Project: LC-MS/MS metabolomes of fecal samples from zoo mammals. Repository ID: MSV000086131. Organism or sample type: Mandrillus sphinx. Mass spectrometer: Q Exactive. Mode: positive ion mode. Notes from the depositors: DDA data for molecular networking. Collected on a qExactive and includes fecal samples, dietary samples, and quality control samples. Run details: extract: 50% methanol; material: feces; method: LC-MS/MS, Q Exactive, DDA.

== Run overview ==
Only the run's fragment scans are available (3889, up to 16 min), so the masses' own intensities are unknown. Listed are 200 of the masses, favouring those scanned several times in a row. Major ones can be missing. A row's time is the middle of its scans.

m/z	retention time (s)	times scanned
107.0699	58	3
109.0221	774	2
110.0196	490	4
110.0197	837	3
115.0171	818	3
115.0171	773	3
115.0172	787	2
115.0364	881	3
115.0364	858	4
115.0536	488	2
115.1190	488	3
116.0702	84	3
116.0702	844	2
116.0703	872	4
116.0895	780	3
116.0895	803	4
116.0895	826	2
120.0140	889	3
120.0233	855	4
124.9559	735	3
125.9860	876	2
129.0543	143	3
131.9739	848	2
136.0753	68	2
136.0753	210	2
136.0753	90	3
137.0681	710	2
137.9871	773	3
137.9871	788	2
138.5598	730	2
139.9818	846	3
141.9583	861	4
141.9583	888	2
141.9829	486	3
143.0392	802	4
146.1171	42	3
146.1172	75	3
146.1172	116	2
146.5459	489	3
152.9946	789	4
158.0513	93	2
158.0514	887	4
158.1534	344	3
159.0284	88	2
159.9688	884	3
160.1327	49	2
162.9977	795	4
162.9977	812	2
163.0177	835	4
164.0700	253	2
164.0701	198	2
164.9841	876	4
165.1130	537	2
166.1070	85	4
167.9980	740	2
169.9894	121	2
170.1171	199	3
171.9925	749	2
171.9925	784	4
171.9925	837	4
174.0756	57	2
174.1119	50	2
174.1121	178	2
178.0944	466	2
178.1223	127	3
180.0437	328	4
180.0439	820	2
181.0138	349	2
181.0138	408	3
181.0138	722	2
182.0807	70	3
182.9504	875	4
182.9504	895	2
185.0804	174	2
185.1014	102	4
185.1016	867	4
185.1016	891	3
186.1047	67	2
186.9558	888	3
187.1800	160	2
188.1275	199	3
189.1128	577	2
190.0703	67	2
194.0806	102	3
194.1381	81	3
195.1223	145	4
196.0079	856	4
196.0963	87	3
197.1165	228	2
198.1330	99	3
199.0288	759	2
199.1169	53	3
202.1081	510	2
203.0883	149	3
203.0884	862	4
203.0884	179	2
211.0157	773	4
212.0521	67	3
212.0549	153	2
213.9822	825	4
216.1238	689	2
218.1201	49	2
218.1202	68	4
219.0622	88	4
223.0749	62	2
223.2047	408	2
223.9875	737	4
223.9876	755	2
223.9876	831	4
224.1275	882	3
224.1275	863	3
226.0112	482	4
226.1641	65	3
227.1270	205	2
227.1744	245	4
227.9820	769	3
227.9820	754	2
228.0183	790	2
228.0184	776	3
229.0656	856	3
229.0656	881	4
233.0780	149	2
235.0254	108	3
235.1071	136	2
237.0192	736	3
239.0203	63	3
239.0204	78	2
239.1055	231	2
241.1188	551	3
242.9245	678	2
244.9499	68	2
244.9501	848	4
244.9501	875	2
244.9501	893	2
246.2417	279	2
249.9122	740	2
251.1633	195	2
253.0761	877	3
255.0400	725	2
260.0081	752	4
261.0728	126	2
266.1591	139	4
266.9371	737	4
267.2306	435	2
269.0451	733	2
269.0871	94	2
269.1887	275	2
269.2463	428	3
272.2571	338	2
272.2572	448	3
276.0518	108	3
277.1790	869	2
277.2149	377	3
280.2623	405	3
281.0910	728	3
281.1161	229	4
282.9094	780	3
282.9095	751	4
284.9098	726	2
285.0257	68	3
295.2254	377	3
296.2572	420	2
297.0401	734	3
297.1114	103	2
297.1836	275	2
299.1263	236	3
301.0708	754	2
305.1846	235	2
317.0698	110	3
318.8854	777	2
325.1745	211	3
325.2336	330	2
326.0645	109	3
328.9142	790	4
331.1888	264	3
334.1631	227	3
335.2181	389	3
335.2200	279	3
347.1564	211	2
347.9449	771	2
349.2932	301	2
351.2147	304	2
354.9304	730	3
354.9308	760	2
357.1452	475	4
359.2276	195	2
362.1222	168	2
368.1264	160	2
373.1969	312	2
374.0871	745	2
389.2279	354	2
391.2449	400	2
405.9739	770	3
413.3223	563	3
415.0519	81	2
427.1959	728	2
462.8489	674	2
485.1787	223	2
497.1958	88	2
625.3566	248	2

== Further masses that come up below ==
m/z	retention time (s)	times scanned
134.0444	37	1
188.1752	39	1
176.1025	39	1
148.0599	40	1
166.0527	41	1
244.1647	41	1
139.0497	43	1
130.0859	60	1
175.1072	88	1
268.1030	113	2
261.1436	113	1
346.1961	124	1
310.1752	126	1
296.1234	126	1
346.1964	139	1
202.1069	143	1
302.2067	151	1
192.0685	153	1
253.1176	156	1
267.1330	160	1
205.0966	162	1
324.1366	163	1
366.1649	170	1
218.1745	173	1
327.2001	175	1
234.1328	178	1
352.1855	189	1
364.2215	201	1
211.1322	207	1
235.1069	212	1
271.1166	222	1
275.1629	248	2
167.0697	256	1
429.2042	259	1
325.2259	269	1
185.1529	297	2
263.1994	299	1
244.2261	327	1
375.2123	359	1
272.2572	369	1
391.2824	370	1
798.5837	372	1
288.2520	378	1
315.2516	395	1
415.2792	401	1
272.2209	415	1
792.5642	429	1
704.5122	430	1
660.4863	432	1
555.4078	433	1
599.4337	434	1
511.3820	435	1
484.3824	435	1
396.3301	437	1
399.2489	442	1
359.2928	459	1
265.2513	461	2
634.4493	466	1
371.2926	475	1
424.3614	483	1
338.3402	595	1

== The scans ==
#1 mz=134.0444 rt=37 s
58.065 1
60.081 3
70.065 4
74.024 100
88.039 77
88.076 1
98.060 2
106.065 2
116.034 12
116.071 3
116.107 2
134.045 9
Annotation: Best structure, with high confidence: Aspartic acid, NC(CC(=O)O)C(=O)O (C4H7NO4, [M+H]+). Class: Carboxylic acids and derivatives.
Candidates for C4H7NO4 [M+H]+, with the chance of each:
- Aspartic acid, NC(CC(=O)O)C(=O)O: 97%
- something else: 3%
Peak assignments:
- 74.024 C2H4NO2+ (loss of C2H4O2)
- 88.039 C3H6NO2+ (loss of CH2O2)
- 116.034 C4H6NO3+ (loss of H2O)
- 134.045 precursor

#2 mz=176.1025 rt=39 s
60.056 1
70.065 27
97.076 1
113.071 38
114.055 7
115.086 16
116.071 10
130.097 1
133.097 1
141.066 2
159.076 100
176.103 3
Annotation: C6H13N3O3, seen as [M+H]+. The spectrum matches Citrulline, NC(=O)NCCCC(N)C(=O)O (MSI level 2). Belongs to Organic acids and derivatives / Carboxylic acids and derivatives.
Peak assignments:
- 70.065 C4H8N+
- 97.076 C5H9N2+ (loss of CH5NO3)
- 113.071 C5H9N2O+ (loss of CH5NO2)
- 114.055 C5H8NO2+ (loss of CH6N2O)
- 115.086 C5H11N2O+ (loss of CH3NO2)
- 116.071 C5H10NO2+ (*CCCC(N)C(=O)O)
- 130.097 C5H12N3O+ (loss of CH2O2)
- 133.097 C5H13N2O2+ (loss of HNCO)
- 141.066 C6H9N2O2+ (loss of H2O + NH3)
- 159.076 C6H11N2O3+ (loss of NH3)
- 176.103 precursor

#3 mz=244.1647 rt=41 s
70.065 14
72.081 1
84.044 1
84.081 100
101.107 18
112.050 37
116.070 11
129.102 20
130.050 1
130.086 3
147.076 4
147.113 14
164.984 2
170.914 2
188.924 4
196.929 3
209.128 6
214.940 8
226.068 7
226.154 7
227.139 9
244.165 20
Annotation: Formula C11H21N3O3, ion [M+H]+. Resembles Lysylproline (NCCCCC(N)C(=O)N1CCCC1C(=O)O) but not peak for peak; possibly an isomer. Class: Carboxylic acids and derivatives.
Peak assignments:
- 70.065 C4H8N+
- 72.081 C4H10N+
- 84.044 C4H6NO+
- 84.081 C5H10N+
- 101.107 C5H13N2+
- 112.050 C4H6N3O+
- 116.070 C5H10NO2+
- 129.102 C6H13N2O+
- 130.086 C6H12NO2+
- 147.113 C6H15N2O2+ (loss of C5H7NO)
- 209.128 C11H17N2O2+ (loss of H2O + NH3)
- 226.154 C11H20N3O2+ (loss of H2O)
- 227.139 C11H19N2O3+ (loss of NH3)
- 244.165 precursor

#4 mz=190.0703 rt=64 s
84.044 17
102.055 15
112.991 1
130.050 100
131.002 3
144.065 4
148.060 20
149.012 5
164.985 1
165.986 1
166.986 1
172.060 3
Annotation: Putatively N-acetyl-dl-glutamic acid (C7H11NO5, [M+H]+): CC(O)=NC(CCC(=O)O)C(=O)O. Class: Organic acids and derivatives > Carboxylic acids and derivatives.
Peak assignments:
- 84.044 C4H6NO+
- 102.055 C4H8NO2+ (loss of C3H4O3)
- 130.050 C5H8NO3+ (*CC(N=C(C)O)C(=O)O)
- 144.065 C6H10NO3+ (loss of CH2O2)
- 148.060 C5H10NO4+ (loss of C2H2O)
- 172.060 C7H10NO4+ (loss of H2O)

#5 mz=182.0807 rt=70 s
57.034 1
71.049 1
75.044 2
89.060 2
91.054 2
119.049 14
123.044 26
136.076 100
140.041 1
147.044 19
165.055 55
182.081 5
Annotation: Level 2: Tyrosine | C9H11NO3 | [M+H]+ | NC(Cc1ccc(O)cc1)C(=O)O. Class: Organic acids and derivatives / Carboxylic acids and derivatives.
Peak assignments:
- 91.054 C7H7+ (loss of C2H5NO3)
- 119.049 C8H7O+ (loss of CH5NO2)
- 123.044 C7H7O2+ (loss of C2H5NO)
- 136.076 C8H10NO+ (loss of CH2O2)
- 147.044 C9H7O2+ (loss of H2O + NH3)
- 165.055 C9H9O3+ (loss of NH3)
- 182.081 precursor

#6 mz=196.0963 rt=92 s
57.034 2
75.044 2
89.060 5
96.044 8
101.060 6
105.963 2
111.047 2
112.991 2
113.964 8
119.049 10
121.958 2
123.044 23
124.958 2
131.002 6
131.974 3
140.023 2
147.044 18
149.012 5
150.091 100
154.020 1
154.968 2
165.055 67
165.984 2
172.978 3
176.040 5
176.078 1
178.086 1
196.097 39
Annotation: C10H13NO3, [M+H]+: N-Methyltyrosine or an isomer (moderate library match). CNC(Cc1ccc(O)cc1)C(=O)O. Class: Carboxylic acids and derivatives.
Peak assignments:
- 119.049 C8H7O+ (loss of C2H7NO2)
- 123.044 C7H7O2+ (loss of C3H7NO)
- 147.044 C9H7O2+
- 150.091 C9H12NO+ (loss of CH2O2)
- 165.055 C9H9O3+ (loss of CH5N)
- 196.097 precursor

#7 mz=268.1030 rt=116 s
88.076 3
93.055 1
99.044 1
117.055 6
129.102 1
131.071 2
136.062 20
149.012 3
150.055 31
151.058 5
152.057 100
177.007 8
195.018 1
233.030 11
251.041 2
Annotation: [M+H]+ of C10H13N5O4; a weak lead is 2'-Deoxyguanosine, N=c1nc(O)c2ncn(C3CC(O)C(CO)O3)c2[nH]1 or something close to it. Class: Purine nucleosides.
Candidates for C10H13N5O4 [M+H]+, with the chance of each:
- 2'-Deoxyguanosine, N=c1nc(O)c2ncn(C3CC(O)C(CO)O3)c2[nH]1: 38%
- something else: 62%
Peak assignments:
- 117.055 C5H9O3+
- 136.062 C5H6N5+
- 150.055 C8H8NO2+
- 152.057 C5H6N5O+

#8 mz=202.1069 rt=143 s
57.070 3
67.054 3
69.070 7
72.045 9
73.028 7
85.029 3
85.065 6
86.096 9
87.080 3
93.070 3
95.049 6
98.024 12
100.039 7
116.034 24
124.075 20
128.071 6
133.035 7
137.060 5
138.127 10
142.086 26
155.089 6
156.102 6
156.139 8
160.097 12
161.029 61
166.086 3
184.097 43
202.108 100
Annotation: Tentatively pantothenic acid, CC(C)(CO)C(O)C(=O)NCCC(=O)O (C9H17NO5, [M+H-H2O]+).
Candidates for C9H17NO5 [M+H-H2O]+, with the chance of each:
- pantothenic acid, CC(C)(CO)C(O)C(=O)NCCC(=O)O: 58%
- something else: 42%
Peak assignments:
- 57.070 C4H9+
- 67.054 C5H7+
- 69.070 C5H9+
- 72.045 C3H6NO+
- 73.028 C3H5O2+
- 85.029 C4H5O2+
- 85.065 C5H9O+
- 86.096 C5H12N+
- 87.080 C5H11O+
- 93.070 C7H9+
- 95.049 C6H7O+
- 98.024 C4H4NO2+
- 100.039 C4H6NO2+
- 116.034 C4H6NO3+ (loss of C5H10O)
- 124.075 C7H10NO+ (loss of C2H6O3)
- 128.071 C6H10NO2+ (loss of C3H6O2)
- 137.060 C8H9O2+
- 142.086 C7H12NO2+ (loss of C2H4O2)
- 156.102 C8H14NO2+ (loss of CH2O2)
- 160.097 C7H14NO3+ (loss of C2H2O)
- 166.086 C9H12NO2+ (loss of 2 H2O)
- 184.097 C9H14NO3+ (loss of H2O)
- 202.108 precursor

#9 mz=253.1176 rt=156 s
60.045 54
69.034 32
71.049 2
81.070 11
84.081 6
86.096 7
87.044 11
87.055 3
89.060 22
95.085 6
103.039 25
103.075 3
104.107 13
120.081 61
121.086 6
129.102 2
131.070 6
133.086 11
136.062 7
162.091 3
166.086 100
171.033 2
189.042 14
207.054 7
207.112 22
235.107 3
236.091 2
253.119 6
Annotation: Likely Ser-phe, NC(CO)C(=O)NC(Cc1ccccc1)C(=O)O or a close isomer (C12H16N2O4, [M+H]+). Class: Carboxylic acids and derivatives.
Peak assignments:
- 60.045 C2H6NO+
- 69.034 C4H5O+
- 81.070 C6H9+
- 84.081 C5H10N+
- 86.096 C5H12N+
- 87.044 C4H7O2+
- 89.060 C4H9O2+
- 95.085 C7H11+
- 103.039 C4H7O3+
- 120.081 C8H10N+
- 131.070 C6H11O3+
- 133.086 C6H13O3+
- 166.086 C9H12NO2+ (loss of C3H5NO2)
- 189.042 C10H7NO3+•
- 207.112 C11H15N2O2+ (loss of CH2O2)
- 253.119 precursor

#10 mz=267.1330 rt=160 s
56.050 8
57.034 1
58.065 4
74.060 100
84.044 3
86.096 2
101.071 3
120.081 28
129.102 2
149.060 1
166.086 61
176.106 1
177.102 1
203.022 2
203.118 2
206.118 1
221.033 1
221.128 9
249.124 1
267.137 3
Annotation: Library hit: H-Thr-Phe-OH; C13H18N2O4; [M+H]+; CC(O)C(N)C(=O)NC(Cc1ccccc1)C(=O)O. A positional isomer or stereoisomer could give the same spectrum. Belongs to Carboxylic acids and derivatives.
Peak assignments:
- 56.050 C3H6N+
- 57.034 C3H5O+
- 58.065 C3H8N+
- 74.060 C3H8NO+
- 84.044 C4H6NO+
- 86.096 C5H12N+
- 101.071 C4H9N2O+
- 120.081 C8H10N+ phenylalanine immonium
- 149.060 C9H9O2+ (*C(Cc1ccccc1)C(=O)O)
- 166.086 C9H12NO2+ (*NC(Cc1ccccc1)C(=O)O)
- 176.106 C11H14NO+ (loss of C2H5NO3)
- 177.102 C10H13N2O+ (loss of C3H6O3)
- 203.118 C12H15N2O+ (loss of CH2O2 + H2O)
- 221.128 C12H17N2O2+ (loss of CH2O2)
- 249.124 C13H17N2O3+ (loss of H2O)
- 267.137 precursor

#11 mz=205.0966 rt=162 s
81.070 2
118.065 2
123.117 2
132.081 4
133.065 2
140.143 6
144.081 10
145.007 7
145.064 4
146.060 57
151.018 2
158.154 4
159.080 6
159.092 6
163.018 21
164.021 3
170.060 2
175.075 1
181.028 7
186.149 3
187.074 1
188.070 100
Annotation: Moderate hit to Tryptophan, NC(Cc1c[nH]c2ccccc12)C(=O)O; C11H12N2O2 as [M+H]+. The formula is firmer than the structure. Alternative with the same formula: O=C(O)CNCc1c[nH]c2ccccc12. Class: Indoles and derivatives.
Peak assignments:
- 118.065 C8H8N+ (loss of C3H5NO2)
- 132.081 C9H10N+ (loss of C2H3NO2)
- 144.081 C10H10N+ (loss of CH3NO2)
- 146.060 C9H8NO+ (loss of C2H5NO)
- 159.092 C10H11N2+ (loss of CH2O2)
- 170.060 C11H8NO+ (loss of H2O + NH3)
- 188.070 C11H10NO2+ (loss of NH3)

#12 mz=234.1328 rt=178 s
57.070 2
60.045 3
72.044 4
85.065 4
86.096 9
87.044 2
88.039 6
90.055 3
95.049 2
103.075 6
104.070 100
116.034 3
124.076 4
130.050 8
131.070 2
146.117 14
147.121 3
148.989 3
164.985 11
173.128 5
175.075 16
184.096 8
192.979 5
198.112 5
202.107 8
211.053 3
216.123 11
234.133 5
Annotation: Tentatively Methyl pantothenate, COC(=O)CCNC(=O)C(O)C(C)(C)CO (C10H19NO5, [M+H]+). Class: Carboxylic acids and derivatives.
Candidates for C10H19NO5 [M+H]+, with the chance of each:
- Methyl pantothenate, COC(=O)CCNC(=O)C(O)C(C)(C)CO: 62%
- something else: 38%
Peak assignments:
- 72.044 C3H6NO+
- 86.096 C5H12N+
- 88.039 C3H6NO2+
- 103.075 C5H11O2+
- 104.070 C4H10NO2+
- 130.050 C5H8NO3+
- 146.117 C7H16NO2+ (loss of C3H4O3)
- 184.096 C9H14NO3+
- 198.112 C10H16NO3+ (loss of 2 H2O)
- 202.107 C9H16NO4+ (loss of CH4O)
- 216.123 C10H18NO4+ (loss of H2O)
- 234.133 precursor

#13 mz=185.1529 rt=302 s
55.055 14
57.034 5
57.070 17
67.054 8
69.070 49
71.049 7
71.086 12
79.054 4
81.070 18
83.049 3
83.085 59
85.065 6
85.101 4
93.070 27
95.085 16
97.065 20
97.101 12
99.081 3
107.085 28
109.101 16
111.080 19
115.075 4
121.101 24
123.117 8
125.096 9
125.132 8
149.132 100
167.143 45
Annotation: Level 3: C11H20O2 | [M+H]+ | delta-Undecalactone or isomer | CCCCCCC1CCCC(=O)O1 Could also be gamma-Undecalactone (CCCCCCCC1CCC(=O)O1). Belongs to Lactones.
Peak assignments:
- 81.070 C6H9+
- 83.085 C6H11+
- 93.070 C7H9+
- 95.085 C7H11+ (loss of C4H10O2)
- 97.065 C6H9O+ (loss of C5H12O)
- 107.085 C8H11+
- 109.101 C8H13+ (loss of C3H8O2)
- 111.080 C7H11O+ (loss of C4H10O)
- 121.101 C9H13+
- 123.117 C9H15+ (loss of C2H6O2)
- 125.096 C8H13O+ (loss of C3H8O)
- 149.132 C11H17+ (loss of 2 H2O)
- 167.143 C11H19O+ (loss of H2O)

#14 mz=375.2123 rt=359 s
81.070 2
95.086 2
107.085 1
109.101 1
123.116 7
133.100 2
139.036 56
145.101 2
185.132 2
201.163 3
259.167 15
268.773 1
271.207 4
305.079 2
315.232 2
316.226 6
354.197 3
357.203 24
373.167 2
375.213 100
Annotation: Tentatively the lipid FA 20:4;O3 (C20H32O5, [M+Na]+).
Peak assignments:
- 123.116 C9H15+
- 139.036 C5H8NaO3+
- 201.163 C15H21+
- 259.167 C15H24NaO2+
- 357.203 C20H30NaO4+ (loss of H2O)
- 375.213 precursor

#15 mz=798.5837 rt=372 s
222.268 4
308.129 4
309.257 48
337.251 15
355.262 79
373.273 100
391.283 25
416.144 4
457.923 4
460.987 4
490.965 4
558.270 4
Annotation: Likely 12-Ketolithocholic acid, CC(CCC(=O)O)C1CCC2C3CCC4CC(O)CCC4(C)C3CC(=O)C12C or a close isomer (C24H38O4, [2M+NH4]+). Class: Steroids and steroid derivatives. This ion alone may not settle the call.
Peak assignments:
- 309.257 C23H33+
- 337.251 C24H33O+
- 355.262 C24H35O2+
- 373.273 C24H37O3+
- 391.283 C24H39O4+

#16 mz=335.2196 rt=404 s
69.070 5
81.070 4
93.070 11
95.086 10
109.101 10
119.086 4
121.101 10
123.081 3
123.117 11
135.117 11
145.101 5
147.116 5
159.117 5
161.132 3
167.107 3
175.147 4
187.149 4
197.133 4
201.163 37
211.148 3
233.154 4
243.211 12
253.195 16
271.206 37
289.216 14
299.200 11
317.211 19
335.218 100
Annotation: [M+H]+ of C20H30O4; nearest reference C=CC1(C)CC(O)C2(CCC3C(C)(C(=O)O)CCCC3(C)C2=O)C1, or a close isomer. The isomer 7-hydroxy-1,4a-dimethyl-9-oxo-7-propan-2-yl-2,3,4,4b,5,6,10,10a-octahydrophenanthrene-1-carboxylic acid (CC(C)C1(O)C=C2C(=O)CC3C(C)(C(=O)O)CCCC3(C)C2CC1) fits about as well. Belongs to Organooxygen compounds.
Peak assignments:
- 109.101 C8H13+
- 119.086 C9H11+
- 121.101 C9H13+
- 123.081 C8H11O+
- 123.117 C9H15+
- 135.117 C10H15+
- 145.101 C11H13+
- 147.116 C11H15+
- 159.117 C12H15+
- 161.132 C12H17+
- 167.107 C10H15O2+
- 187.149 C14H19+
- 201.163 C15H21+
- 243.211 C18H27+ (loss of C2H4O4)
- 253.195 C19H25+
- 271.206 C19H27O+ (loss of CH2O2 + H2O)
- 289.216 C19H29O2+ (loss of CH2O2)
- 299.200 C20H27O2+ (loss of 2 H2O)
- 317.211 C20H29O3+ (loss of H2O)
- 335.218 precursor

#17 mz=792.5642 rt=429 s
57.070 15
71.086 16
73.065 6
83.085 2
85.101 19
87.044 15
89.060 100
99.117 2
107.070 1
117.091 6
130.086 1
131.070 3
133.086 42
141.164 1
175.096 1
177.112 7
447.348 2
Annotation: Likely CCCCCCCCCCOCCOCCOCCOCCOCCOCCOCCOCCOCCOCCOCCOCCOCCOCCO or a close isomer (C38H78O15, [M+NH4]+). Class: Organooxygen compounds.
Peak assignments:
- 57.070 C4H9+
- 71.086 C5H11+
- 73.065 C4H9O+
- 85.101 C6H13+
- 87.044 C4H7O2+
- 89.060 C4H9O2+
- 117.091 C6H13O2+
- 133.086 C6H13O3+
- 177.112 C8H17O4+

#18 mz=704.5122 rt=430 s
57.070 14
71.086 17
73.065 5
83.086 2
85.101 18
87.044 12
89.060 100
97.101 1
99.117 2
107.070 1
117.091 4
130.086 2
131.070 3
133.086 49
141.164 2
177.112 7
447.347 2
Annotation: [M+NH4]+ of C34H70O13; a weak lead is CCCCCCCCCCOCCOCCOCCOCCOCCOCCOCCOCCOCCOCCOCCOCCO or something close to it. Class: Organooxygen compounds.
Peak assignments:
- 57.070 C4H9+
- 71.086 C5H11+
- 73.065 C4H9O+
- 85.101 C6H13+
- 87.044 C4H7O2+
- 89.060 C4H9O2+
- 117.091 C6H13O2+
- 133.086 C6H13O3+
- 177.112 C8H17O4+

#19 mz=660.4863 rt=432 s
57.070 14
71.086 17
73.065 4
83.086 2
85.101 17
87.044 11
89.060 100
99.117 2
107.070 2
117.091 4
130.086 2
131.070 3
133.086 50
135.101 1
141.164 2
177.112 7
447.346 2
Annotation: [M+NH4]+ of C32H66O12; a weak lead is CCCCCCCCCCOCCOCCOCCOCCOCCOCCOCCOCCOCCOCCOCCO or something close to it. Class: Organooxygen compounds.
Peak assignments:
- 57.070 C4H9+
- 71.086 C5H11+
- 73.065 C4H9O+
- 85.101 C6H13+
- 87.044 C4H7O2+
- 89.060 C4H9O2+
- 117.091 C6H13O2+
- 133.086 C6H13O3+
- 177.112 C8H17O4+

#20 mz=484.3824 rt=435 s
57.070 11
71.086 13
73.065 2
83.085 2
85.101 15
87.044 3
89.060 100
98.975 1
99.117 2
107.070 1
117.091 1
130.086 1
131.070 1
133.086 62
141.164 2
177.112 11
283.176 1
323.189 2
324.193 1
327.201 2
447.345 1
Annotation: [M+NH4]+ of C24H50O8; a weak lead is CCCCCCCCCCOCCOCCOCCOCCOCCOCCOCCO or something close to it. Class: Organooxygen compounds.
Peak assignments:
- 57.070 C4H9+
- 71.086 C5H11+
- 85.101 C6H13+
- 89.060 C4H9O2+
- 133.086 C6H13O3+
- 177.112 C8H17O4+

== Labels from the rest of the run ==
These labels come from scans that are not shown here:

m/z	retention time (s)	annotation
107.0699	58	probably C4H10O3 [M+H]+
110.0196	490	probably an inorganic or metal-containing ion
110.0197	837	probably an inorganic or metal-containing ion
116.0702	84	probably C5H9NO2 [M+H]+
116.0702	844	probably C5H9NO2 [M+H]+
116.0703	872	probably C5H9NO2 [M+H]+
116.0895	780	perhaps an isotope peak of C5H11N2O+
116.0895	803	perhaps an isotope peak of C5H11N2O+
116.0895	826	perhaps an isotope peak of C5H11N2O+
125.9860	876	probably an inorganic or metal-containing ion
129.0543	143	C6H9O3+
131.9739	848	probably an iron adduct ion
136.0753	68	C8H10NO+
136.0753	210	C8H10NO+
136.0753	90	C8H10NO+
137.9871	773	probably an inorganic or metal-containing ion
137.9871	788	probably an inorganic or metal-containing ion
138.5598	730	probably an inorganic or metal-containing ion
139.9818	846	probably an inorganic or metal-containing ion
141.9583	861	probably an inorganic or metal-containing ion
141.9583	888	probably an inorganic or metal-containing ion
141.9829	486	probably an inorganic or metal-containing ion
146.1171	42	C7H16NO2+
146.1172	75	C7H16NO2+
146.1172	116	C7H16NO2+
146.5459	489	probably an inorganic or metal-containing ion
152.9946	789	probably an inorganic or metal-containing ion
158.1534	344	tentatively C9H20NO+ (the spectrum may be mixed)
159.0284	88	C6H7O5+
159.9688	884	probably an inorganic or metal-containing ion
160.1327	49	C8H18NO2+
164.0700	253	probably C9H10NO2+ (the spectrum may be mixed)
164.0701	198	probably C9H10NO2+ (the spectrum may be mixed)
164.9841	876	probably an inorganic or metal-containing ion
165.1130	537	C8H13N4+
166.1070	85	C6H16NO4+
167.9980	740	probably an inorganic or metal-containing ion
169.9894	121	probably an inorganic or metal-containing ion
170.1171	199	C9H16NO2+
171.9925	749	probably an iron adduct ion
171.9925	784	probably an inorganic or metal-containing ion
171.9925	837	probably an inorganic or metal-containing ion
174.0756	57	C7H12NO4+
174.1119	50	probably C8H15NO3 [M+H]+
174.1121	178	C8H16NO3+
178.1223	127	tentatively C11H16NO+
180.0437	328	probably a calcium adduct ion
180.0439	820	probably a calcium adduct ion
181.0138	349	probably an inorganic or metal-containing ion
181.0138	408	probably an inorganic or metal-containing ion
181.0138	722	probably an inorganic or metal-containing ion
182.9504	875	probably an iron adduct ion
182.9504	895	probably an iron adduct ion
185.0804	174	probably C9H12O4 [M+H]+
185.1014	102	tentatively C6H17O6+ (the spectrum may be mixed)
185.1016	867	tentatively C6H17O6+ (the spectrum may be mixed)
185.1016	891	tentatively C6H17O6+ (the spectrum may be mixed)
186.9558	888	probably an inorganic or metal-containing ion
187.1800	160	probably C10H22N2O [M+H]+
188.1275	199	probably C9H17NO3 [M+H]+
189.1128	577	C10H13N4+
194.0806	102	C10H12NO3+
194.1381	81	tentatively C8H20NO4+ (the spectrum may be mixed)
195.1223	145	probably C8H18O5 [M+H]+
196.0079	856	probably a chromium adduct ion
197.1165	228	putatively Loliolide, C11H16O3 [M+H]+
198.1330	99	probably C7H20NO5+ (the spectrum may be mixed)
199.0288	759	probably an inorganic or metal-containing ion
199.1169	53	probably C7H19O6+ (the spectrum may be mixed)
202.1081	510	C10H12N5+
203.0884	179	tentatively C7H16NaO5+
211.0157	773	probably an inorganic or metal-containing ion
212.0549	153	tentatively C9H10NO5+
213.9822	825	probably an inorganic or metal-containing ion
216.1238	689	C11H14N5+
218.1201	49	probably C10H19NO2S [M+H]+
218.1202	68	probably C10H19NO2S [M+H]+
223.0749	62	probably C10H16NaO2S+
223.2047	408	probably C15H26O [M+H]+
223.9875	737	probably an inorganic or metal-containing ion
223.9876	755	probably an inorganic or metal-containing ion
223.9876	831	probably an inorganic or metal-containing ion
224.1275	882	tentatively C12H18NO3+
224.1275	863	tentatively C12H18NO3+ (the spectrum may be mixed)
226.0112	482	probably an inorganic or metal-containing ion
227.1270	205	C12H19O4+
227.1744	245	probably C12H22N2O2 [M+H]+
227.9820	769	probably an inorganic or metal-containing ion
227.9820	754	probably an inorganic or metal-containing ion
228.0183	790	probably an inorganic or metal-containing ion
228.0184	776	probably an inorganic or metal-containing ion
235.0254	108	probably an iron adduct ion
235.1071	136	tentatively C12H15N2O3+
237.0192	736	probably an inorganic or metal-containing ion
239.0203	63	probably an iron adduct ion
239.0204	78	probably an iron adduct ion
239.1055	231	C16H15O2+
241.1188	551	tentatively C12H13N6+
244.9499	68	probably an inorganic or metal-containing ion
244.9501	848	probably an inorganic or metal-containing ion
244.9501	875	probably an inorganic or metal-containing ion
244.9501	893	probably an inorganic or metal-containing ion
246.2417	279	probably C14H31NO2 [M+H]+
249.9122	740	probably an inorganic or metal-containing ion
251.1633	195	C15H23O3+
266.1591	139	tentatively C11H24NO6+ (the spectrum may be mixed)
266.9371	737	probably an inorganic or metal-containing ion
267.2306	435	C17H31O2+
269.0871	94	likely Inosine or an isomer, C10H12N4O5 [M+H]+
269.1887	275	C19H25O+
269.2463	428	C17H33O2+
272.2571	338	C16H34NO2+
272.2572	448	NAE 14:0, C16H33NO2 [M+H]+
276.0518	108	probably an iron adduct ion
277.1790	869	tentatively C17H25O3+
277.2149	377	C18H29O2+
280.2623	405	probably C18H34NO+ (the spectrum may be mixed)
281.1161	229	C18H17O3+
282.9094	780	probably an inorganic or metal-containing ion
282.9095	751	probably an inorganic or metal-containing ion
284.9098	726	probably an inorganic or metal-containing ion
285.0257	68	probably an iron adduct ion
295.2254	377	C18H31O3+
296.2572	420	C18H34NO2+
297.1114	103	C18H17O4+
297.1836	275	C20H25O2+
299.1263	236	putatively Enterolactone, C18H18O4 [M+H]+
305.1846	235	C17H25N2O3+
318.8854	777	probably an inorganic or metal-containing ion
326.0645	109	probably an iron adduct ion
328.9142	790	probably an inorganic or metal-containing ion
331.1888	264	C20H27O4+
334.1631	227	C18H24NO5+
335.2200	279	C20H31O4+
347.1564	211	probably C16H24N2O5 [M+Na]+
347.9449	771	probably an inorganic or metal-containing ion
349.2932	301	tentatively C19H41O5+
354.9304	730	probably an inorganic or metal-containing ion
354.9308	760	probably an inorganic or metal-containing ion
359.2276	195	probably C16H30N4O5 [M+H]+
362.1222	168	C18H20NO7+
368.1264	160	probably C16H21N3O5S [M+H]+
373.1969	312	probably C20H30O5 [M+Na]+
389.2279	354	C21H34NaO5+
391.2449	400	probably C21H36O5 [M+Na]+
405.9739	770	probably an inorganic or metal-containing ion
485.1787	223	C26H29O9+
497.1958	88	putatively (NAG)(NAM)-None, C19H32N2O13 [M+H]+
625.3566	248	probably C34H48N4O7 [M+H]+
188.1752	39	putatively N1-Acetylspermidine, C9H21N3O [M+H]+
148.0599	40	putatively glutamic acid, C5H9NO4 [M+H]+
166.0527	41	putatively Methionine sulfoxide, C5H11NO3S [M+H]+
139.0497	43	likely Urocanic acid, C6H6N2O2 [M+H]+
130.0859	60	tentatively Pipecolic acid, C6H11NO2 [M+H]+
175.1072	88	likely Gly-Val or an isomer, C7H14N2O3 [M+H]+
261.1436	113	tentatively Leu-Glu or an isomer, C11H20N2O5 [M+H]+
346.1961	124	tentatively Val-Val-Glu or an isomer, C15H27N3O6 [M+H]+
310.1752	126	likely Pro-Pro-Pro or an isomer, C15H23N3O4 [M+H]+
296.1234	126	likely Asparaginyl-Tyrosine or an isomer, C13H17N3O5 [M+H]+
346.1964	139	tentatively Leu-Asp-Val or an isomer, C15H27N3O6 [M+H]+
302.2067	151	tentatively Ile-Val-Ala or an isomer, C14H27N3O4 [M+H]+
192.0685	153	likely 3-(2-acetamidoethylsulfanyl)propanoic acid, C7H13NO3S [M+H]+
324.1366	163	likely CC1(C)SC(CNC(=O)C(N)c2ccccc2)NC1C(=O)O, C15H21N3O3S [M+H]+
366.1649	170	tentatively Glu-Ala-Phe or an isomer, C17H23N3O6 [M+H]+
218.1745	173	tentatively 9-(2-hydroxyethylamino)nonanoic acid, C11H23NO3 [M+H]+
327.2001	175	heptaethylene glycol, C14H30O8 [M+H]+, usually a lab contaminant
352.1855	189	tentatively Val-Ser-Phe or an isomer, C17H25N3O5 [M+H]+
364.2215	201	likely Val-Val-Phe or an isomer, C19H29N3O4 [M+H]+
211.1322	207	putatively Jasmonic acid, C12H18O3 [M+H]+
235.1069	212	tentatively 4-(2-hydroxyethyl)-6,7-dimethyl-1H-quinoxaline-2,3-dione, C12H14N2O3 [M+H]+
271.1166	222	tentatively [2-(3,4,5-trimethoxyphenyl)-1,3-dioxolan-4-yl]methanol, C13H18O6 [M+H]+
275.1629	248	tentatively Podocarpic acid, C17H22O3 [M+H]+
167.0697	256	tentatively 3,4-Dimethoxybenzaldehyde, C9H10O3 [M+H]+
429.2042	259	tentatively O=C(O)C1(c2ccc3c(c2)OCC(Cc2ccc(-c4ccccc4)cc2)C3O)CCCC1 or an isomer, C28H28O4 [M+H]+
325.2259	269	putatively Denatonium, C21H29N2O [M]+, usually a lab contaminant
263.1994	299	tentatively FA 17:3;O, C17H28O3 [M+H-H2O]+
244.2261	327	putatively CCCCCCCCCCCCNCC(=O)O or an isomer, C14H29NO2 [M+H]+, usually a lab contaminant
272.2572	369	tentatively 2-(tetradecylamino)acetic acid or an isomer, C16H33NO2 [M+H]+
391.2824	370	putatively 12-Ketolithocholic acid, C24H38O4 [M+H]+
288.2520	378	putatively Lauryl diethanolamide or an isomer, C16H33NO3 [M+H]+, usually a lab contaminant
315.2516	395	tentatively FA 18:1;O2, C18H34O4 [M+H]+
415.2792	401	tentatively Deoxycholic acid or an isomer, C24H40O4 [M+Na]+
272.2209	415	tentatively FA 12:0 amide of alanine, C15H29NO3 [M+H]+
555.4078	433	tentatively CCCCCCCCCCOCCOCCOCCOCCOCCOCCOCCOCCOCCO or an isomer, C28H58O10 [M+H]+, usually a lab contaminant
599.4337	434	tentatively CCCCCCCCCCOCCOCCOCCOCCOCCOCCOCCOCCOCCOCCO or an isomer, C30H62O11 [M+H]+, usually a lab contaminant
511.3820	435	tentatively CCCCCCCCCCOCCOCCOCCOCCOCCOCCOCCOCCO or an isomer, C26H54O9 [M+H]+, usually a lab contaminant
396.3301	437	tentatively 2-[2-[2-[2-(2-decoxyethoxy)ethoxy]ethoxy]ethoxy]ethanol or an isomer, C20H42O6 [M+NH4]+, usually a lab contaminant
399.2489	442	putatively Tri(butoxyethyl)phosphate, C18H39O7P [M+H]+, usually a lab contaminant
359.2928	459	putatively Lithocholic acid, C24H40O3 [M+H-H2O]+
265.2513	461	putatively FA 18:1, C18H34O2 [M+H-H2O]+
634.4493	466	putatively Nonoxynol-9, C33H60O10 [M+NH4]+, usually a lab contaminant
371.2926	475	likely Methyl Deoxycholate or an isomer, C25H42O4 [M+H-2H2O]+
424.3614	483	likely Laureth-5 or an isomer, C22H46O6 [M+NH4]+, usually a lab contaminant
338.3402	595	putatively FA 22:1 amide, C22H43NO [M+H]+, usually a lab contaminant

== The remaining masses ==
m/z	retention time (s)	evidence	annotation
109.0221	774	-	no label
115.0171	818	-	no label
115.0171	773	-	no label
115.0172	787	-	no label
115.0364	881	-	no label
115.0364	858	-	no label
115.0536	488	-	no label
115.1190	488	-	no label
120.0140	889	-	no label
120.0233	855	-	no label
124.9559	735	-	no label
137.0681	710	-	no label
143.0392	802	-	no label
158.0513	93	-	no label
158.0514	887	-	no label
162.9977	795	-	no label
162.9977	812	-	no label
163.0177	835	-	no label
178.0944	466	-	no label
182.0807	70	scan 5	putatively Tyrosine, C9H11NO3 [M+H]+
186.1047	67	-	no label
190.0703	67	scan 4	putatively N-acetyl-dl-glutamic acid, C7H11NO5 [M+H]+
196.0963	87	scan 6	tentatively N-Methyltyrosine or an isomer, C10H13NO3 [M+H]+
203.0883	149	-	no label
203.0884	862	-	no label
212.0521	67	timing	probably [M+Na]+ of the molecule that gives 190.0703 (putatively N-acetyl-dl-glutamic acid)
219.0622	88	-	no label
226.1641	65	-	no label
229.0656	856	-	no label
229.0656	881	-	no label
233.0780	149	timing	probably [M+K]+ of the molecule that gives 195.1223 (C8H18O5)
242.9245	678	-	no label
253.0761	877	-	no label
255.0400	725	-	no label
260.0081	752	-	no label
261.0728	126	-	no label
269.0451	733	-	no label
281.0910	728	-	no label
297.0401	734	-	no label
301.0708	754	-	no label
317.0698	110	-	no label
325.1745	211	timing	probably [M+H]+ of the molecule that gives 347.1564 (C16H24N2O5)
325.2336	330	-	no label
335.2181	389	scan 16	tentatively C=CC1(C)CC(O)C2(CCC3C(C)(C(=O)O)CCCC3(C)C2=O)C1 or an isomer, C20H30O4 [M+H]+
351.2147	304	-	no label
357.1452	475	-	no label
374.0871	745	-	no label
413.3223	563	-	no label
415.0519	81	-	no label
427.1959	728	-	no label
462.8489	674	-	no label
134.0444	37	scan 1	Aspartic acid, C4H7NO4 [M+H]+
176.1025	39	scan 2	putatively Citrulline, C6H13N3O3 [M+H]+
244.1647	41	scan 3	tentatively Lysylproline or an isomer, C11H21N3O3 [M+H]+
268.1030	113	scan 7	tentatively 2'-Deoxyguanosine or an isomer, C10H13N5O4 [M+H]+
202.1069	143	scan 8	tentatively pantothenic acid, C9H17NO5 [M+H-H2O]+
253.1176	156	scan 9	likely Ser-phe or an isomer, C12H16N2O4 [M+H]+
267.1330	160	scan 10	putatively H-Thr-Phe-OH, C13H18N2O4 [M+H]+
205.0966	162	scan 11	tentatively Tryptophan or an isomer, C11H12N2O2 [M+H]+
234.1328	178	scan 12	tentatively Methyl pantothenate, C10H19NO5 [M+H]+
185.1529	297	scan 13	tentatively delta-Undecalactone or an isomer, C11H20O2 [M+H]+
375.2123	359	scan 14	tentatively FA 20:4;O3, C20H32O5 [M+Na]+
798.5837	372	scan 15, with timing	probably [2M+NH4]+ of the molecule that gives 391.2824 (putatively 12-Ketolithocholic acid)
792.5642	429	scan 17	likely CCCCCCCCCCOCCOCCOCCOCCOCCOCCOCCOCCOCCOCCOCCOCCOCCOCCO or an isomer, C38H78O15 [M+NH4]+, usually a lab contaminant
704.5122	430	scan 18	tentatively CCCCCCCCCCOCCOCCOCCOCCOCCOCCOCCOCCOCCOCCOCCOCCO or an isomer, C34H70O13 [M+NH4]+, usually a lab contaminant
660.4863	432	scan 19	tentatively CCCCCCCCCCOCCOCCOCCOCCOCCOCCOCCOCCOCCOCCOCCO or an isomer, C32H66O12 [M+NH4]+, usually a lab contaminant
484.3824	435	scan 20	tentatively CCCCCCCCCCOCCOCCOCCOCCOCCOCCOCCO or an isomer, C24H50O8 [M+NH4]+, usually a lab contaminant

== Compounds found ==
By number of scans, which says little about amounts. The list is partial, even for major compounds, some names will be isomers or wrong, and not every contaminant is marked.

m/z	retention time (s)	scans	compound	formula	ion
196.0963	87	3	tentatively N-Methyltyrosine or an isomer	C10H13NO3	[M+H]+
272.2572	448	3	NAE 14:0	C16H33NO2	[M+H]+
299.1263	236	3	putatively Enterolactone	C18H18O4	[M+H]+
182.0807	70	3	putatively Tyrosine	C9H11NO3	[M+H]+
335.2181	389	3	tentatively C=CC1(C)CC(O)C2(CCC3C(C)(C(=O)O)CCCC3(C)C2=O)C1 or an isomer	C20H30O4	[M+H]+
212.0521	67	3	putatively N-acetyl-dl-glutamic acid	C7H11NO5	probably [M+Na]+
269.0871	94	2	likely Inosine or an isomer	C10H12N4O5	[M+H]+
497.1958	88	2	putatively (NAG)(NAM)-None	C19H32N2O13	[M+H]+
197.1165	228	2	putatively Loliolide	C11H16O3	[M+H]+
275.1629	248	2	tentatively Podocarpic acid	C17H22O3	[M+H]+
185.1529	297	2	tentatively delta-Undecalactone or an isomer	C11H20O2	[M+H]+
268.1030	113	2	tentatively 2'-Deoxyguanosine or an isomer	C10H13N5O4	[M+H]+
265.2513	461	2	putatively FA 18:1	C18H34O2	[M+H-H2O]+
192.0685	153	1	likely 3-(2-acetamidoethylsulfanyl)propanoic acid	C7H13NO3S	[M+H]+
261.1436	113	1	tentatively Leu-Glu or an isomer	C11H20N2O5	[M+H]+
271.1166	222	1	tentatively [2-(3,4,5-trimethoxyphenyl)-1,3-dioxolan-4-yl]methanol	C13H18O6	[M+H]+
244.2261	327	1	putatively CCCCCCCCCCCCNCC(=O)O or an isomer, usually a lab contaminant	C14H29NO2	[M+H]+
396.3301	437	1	tentatively 2-[2-[2-[2-(2-decoxyethoxy)ethoxy]ethoxy]ethoxy]ethanol or an isomer, usually a lab contaminant	C20H42O6	[M+NH4]+
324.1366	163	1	likely CC1(C)SC(CNC(=O)C(N)c2ccccc2)NC1C(=O)O	C15H21N3O3S	[M+H]+
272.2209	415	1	tentatively FA 12:0 amide of alanine	C15H29NO3	[M+H]+
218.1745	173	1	tentatively 9-(2-hydroxyethylamino)nonanoic acid	C11H23NO3	[M+H]+
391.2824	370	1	putatively 12-Ketolithocholic acid	C24H38O4	[M+H]+
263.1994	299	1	tentatively FA 17:3;O	C17H28O3	[M+H-H2O]+
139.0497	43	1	likely Urocanic acid	C6H6N2O2	[M+H]+
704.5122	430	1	tentatively CCCCCCCCCCOCCOCCOCCOCCOCCOCCOCCOCCOCCOCCOCCOCCO or an isomer, usually a lab contaminant	C34H70O13	[M+NH4]+
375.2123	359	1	tentatively FA 20:4;O3	C20H32O5	[M+Na]+
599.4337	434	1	tentatively CCCCCCCCCCOCCOCCOCCOCCOCCOCCOCCOCCOCCOCCO or an isomer, usually a lab contaminant	C30H62O11	[M+H]+
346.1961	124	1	tentatively Val-Val-Glu or an isomer	C15H27N3O6	[M+H]+
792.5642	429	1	likely CCCCCCCCCCOCCOCCOCCOCCOCCOCCOCCOCCOCCOCCOCCOCCOCCOCCO or an isomer, usually a lab contaminant	C38H78O15	[M+NH4]+
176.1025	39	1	putatively Citrulline	C6H13N3O3	[M+H]+
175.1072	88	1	likely Gly-Val or an isomer	C7H14N2O3	[M+H]+
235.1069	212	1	tentatively 4-(2-hydroxyethyl)-6,7-dimethyl-1H-quinoxaline-2,3-dione	C12H14N2O3	[M+H]+
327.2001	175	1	heptaethylene glycol, usually a lab contaminant	C14H30O8	[M+H]+
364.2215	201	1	likely Val-Val-Phe or an isomer	C19H29N3O4	[M+H]+
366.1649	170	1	tentatively Glu-Ala-Phe or an isomer	C17H23N3O6	[M+H]+
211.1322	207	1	putatively Jasmonic acid	C12H18O3	[M+H]+
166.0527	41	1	putatively Methionine sulfoxide	C5H11NO3S	[M+H]+
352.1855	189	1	tentatively Val-Ser-Phe or an isomer	C17H25N3O5	[M+H]+
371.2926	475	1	likely Methyl Deoxycholate or an isomer	C25H42O4	[M+H-2H2O]+
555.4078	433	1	tentatively CCCCCCCCCCOCCOCCOCCOCCOCCOCCOCCOCCOCCO or an isomer, usually a lab contaminant	C28H58O10	[M+H]+
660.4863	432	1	tentatively CCCCCCCCCCOCCOCCOCCOCCOCCOCCOCCOCCOCCOCCOCCO or an isomer, usually a lab contaminant	C32H66O12	[M+NH4]+
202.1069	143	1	tentatively pantothenic acid	C9H17NO5	[M+H-H2O]+
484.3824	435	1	tentatively CCCCCCCCCCOCCOCCOCCOCCOCCOCCOCCO or an isomer, usually a lab contaminant	C24H50O8	[M+NH4]+
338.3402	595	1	putatively FA 22:1 amide, usually a lab contaminant	C22H43NO	[M+H]+
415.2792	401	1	tentatively Deoxycholic acid or an isomer	C24H40O4	[M+Na]+
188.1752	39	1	putatively N1-Acetylspermidine	C9H21N3O	[M+H]+
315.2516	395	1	tentatively FA 18:1;O2	C18H34O4	[M+H]+
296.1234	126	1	likely Asparaginyl-Tyrosine or an isomer	C13H17N3O5	[M+H]+
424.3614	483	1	likely Laureth-5 or an isomer, usually a lab contaminant	C22H46O6	[M+NH4]+
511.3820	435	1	tentatively CCCCCCCCCCOCCOCCOCCOCCOCCOCCOCCOCCO or an isomer, usually a lab contaminant	C26H54O9	[M+H]+
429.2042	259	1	tentatively O=C(O)C1(c2ccc3c(c2)OCC(Cc2ccc(-c4ccccc4)cc2)C3O)CCCC1 or an isomer	C28H28O4	[M+H]+
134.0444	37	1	Aspartic acid	C4H7NO4	[M+H]+
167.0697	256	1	tentatively 3,4-Dimethoxybenzaldehyde	C9H10O3	[M+H]+
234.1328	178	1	tentatively Methyl pantothenate	C10H19NO5	[M+H]+
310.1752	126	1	likely Pro-Pro-Pro or an isomer	C15H23N3O4	[M+H]+
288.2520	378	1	putatively Lauryl diethanolamide or an isomer, usually a lab contaminant	C16H33NO3	[M+H]+
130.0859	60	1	tentatively Pipecolic acid	C6H11NO2	[M+H]+
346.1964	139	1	tentatively Leu-Asp-Val or an isomer	C15H27N3O6	[M+H]+
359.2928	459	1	putatively Lithocholic acid	C24H40O3	[M+H-H2O]+
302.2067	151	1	tentatively Ile-Val-Ala or an isomer	C14H27N3O4	[M+H]+
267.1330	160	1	putatively H-Thr-Phe-OH	C13H18N2O4	[M+H]+
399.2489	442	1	putatively Tri(butoxyethyl)phosphate, usually a lab contaminant	C18H39O7P	[M+H]+
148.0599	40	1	putatively glutamic acid	C5H9NO4	[M+H]+
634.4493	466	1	putatively Nonoxynol-9, usually a lab contaminant	C33H60O10	[M+NH4]+
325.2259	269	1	putatively Denatonium, usually a lab contaminant	C21H29N2O	[M]+
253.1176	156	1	likely Ser-phe or an isomer	C12H16N2O4	[M+H]+
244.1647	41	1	tentatively Lysylproline or an isomer	C11H21N3O3	[M+H]+
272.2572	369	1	tentatively 2-(tetradecylamino)acetic acid or an isomer	C16H33NO2	[M+H]+
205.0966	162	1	tentatively Tryptophan or an isomer	C11H12N2O2	[M+H]+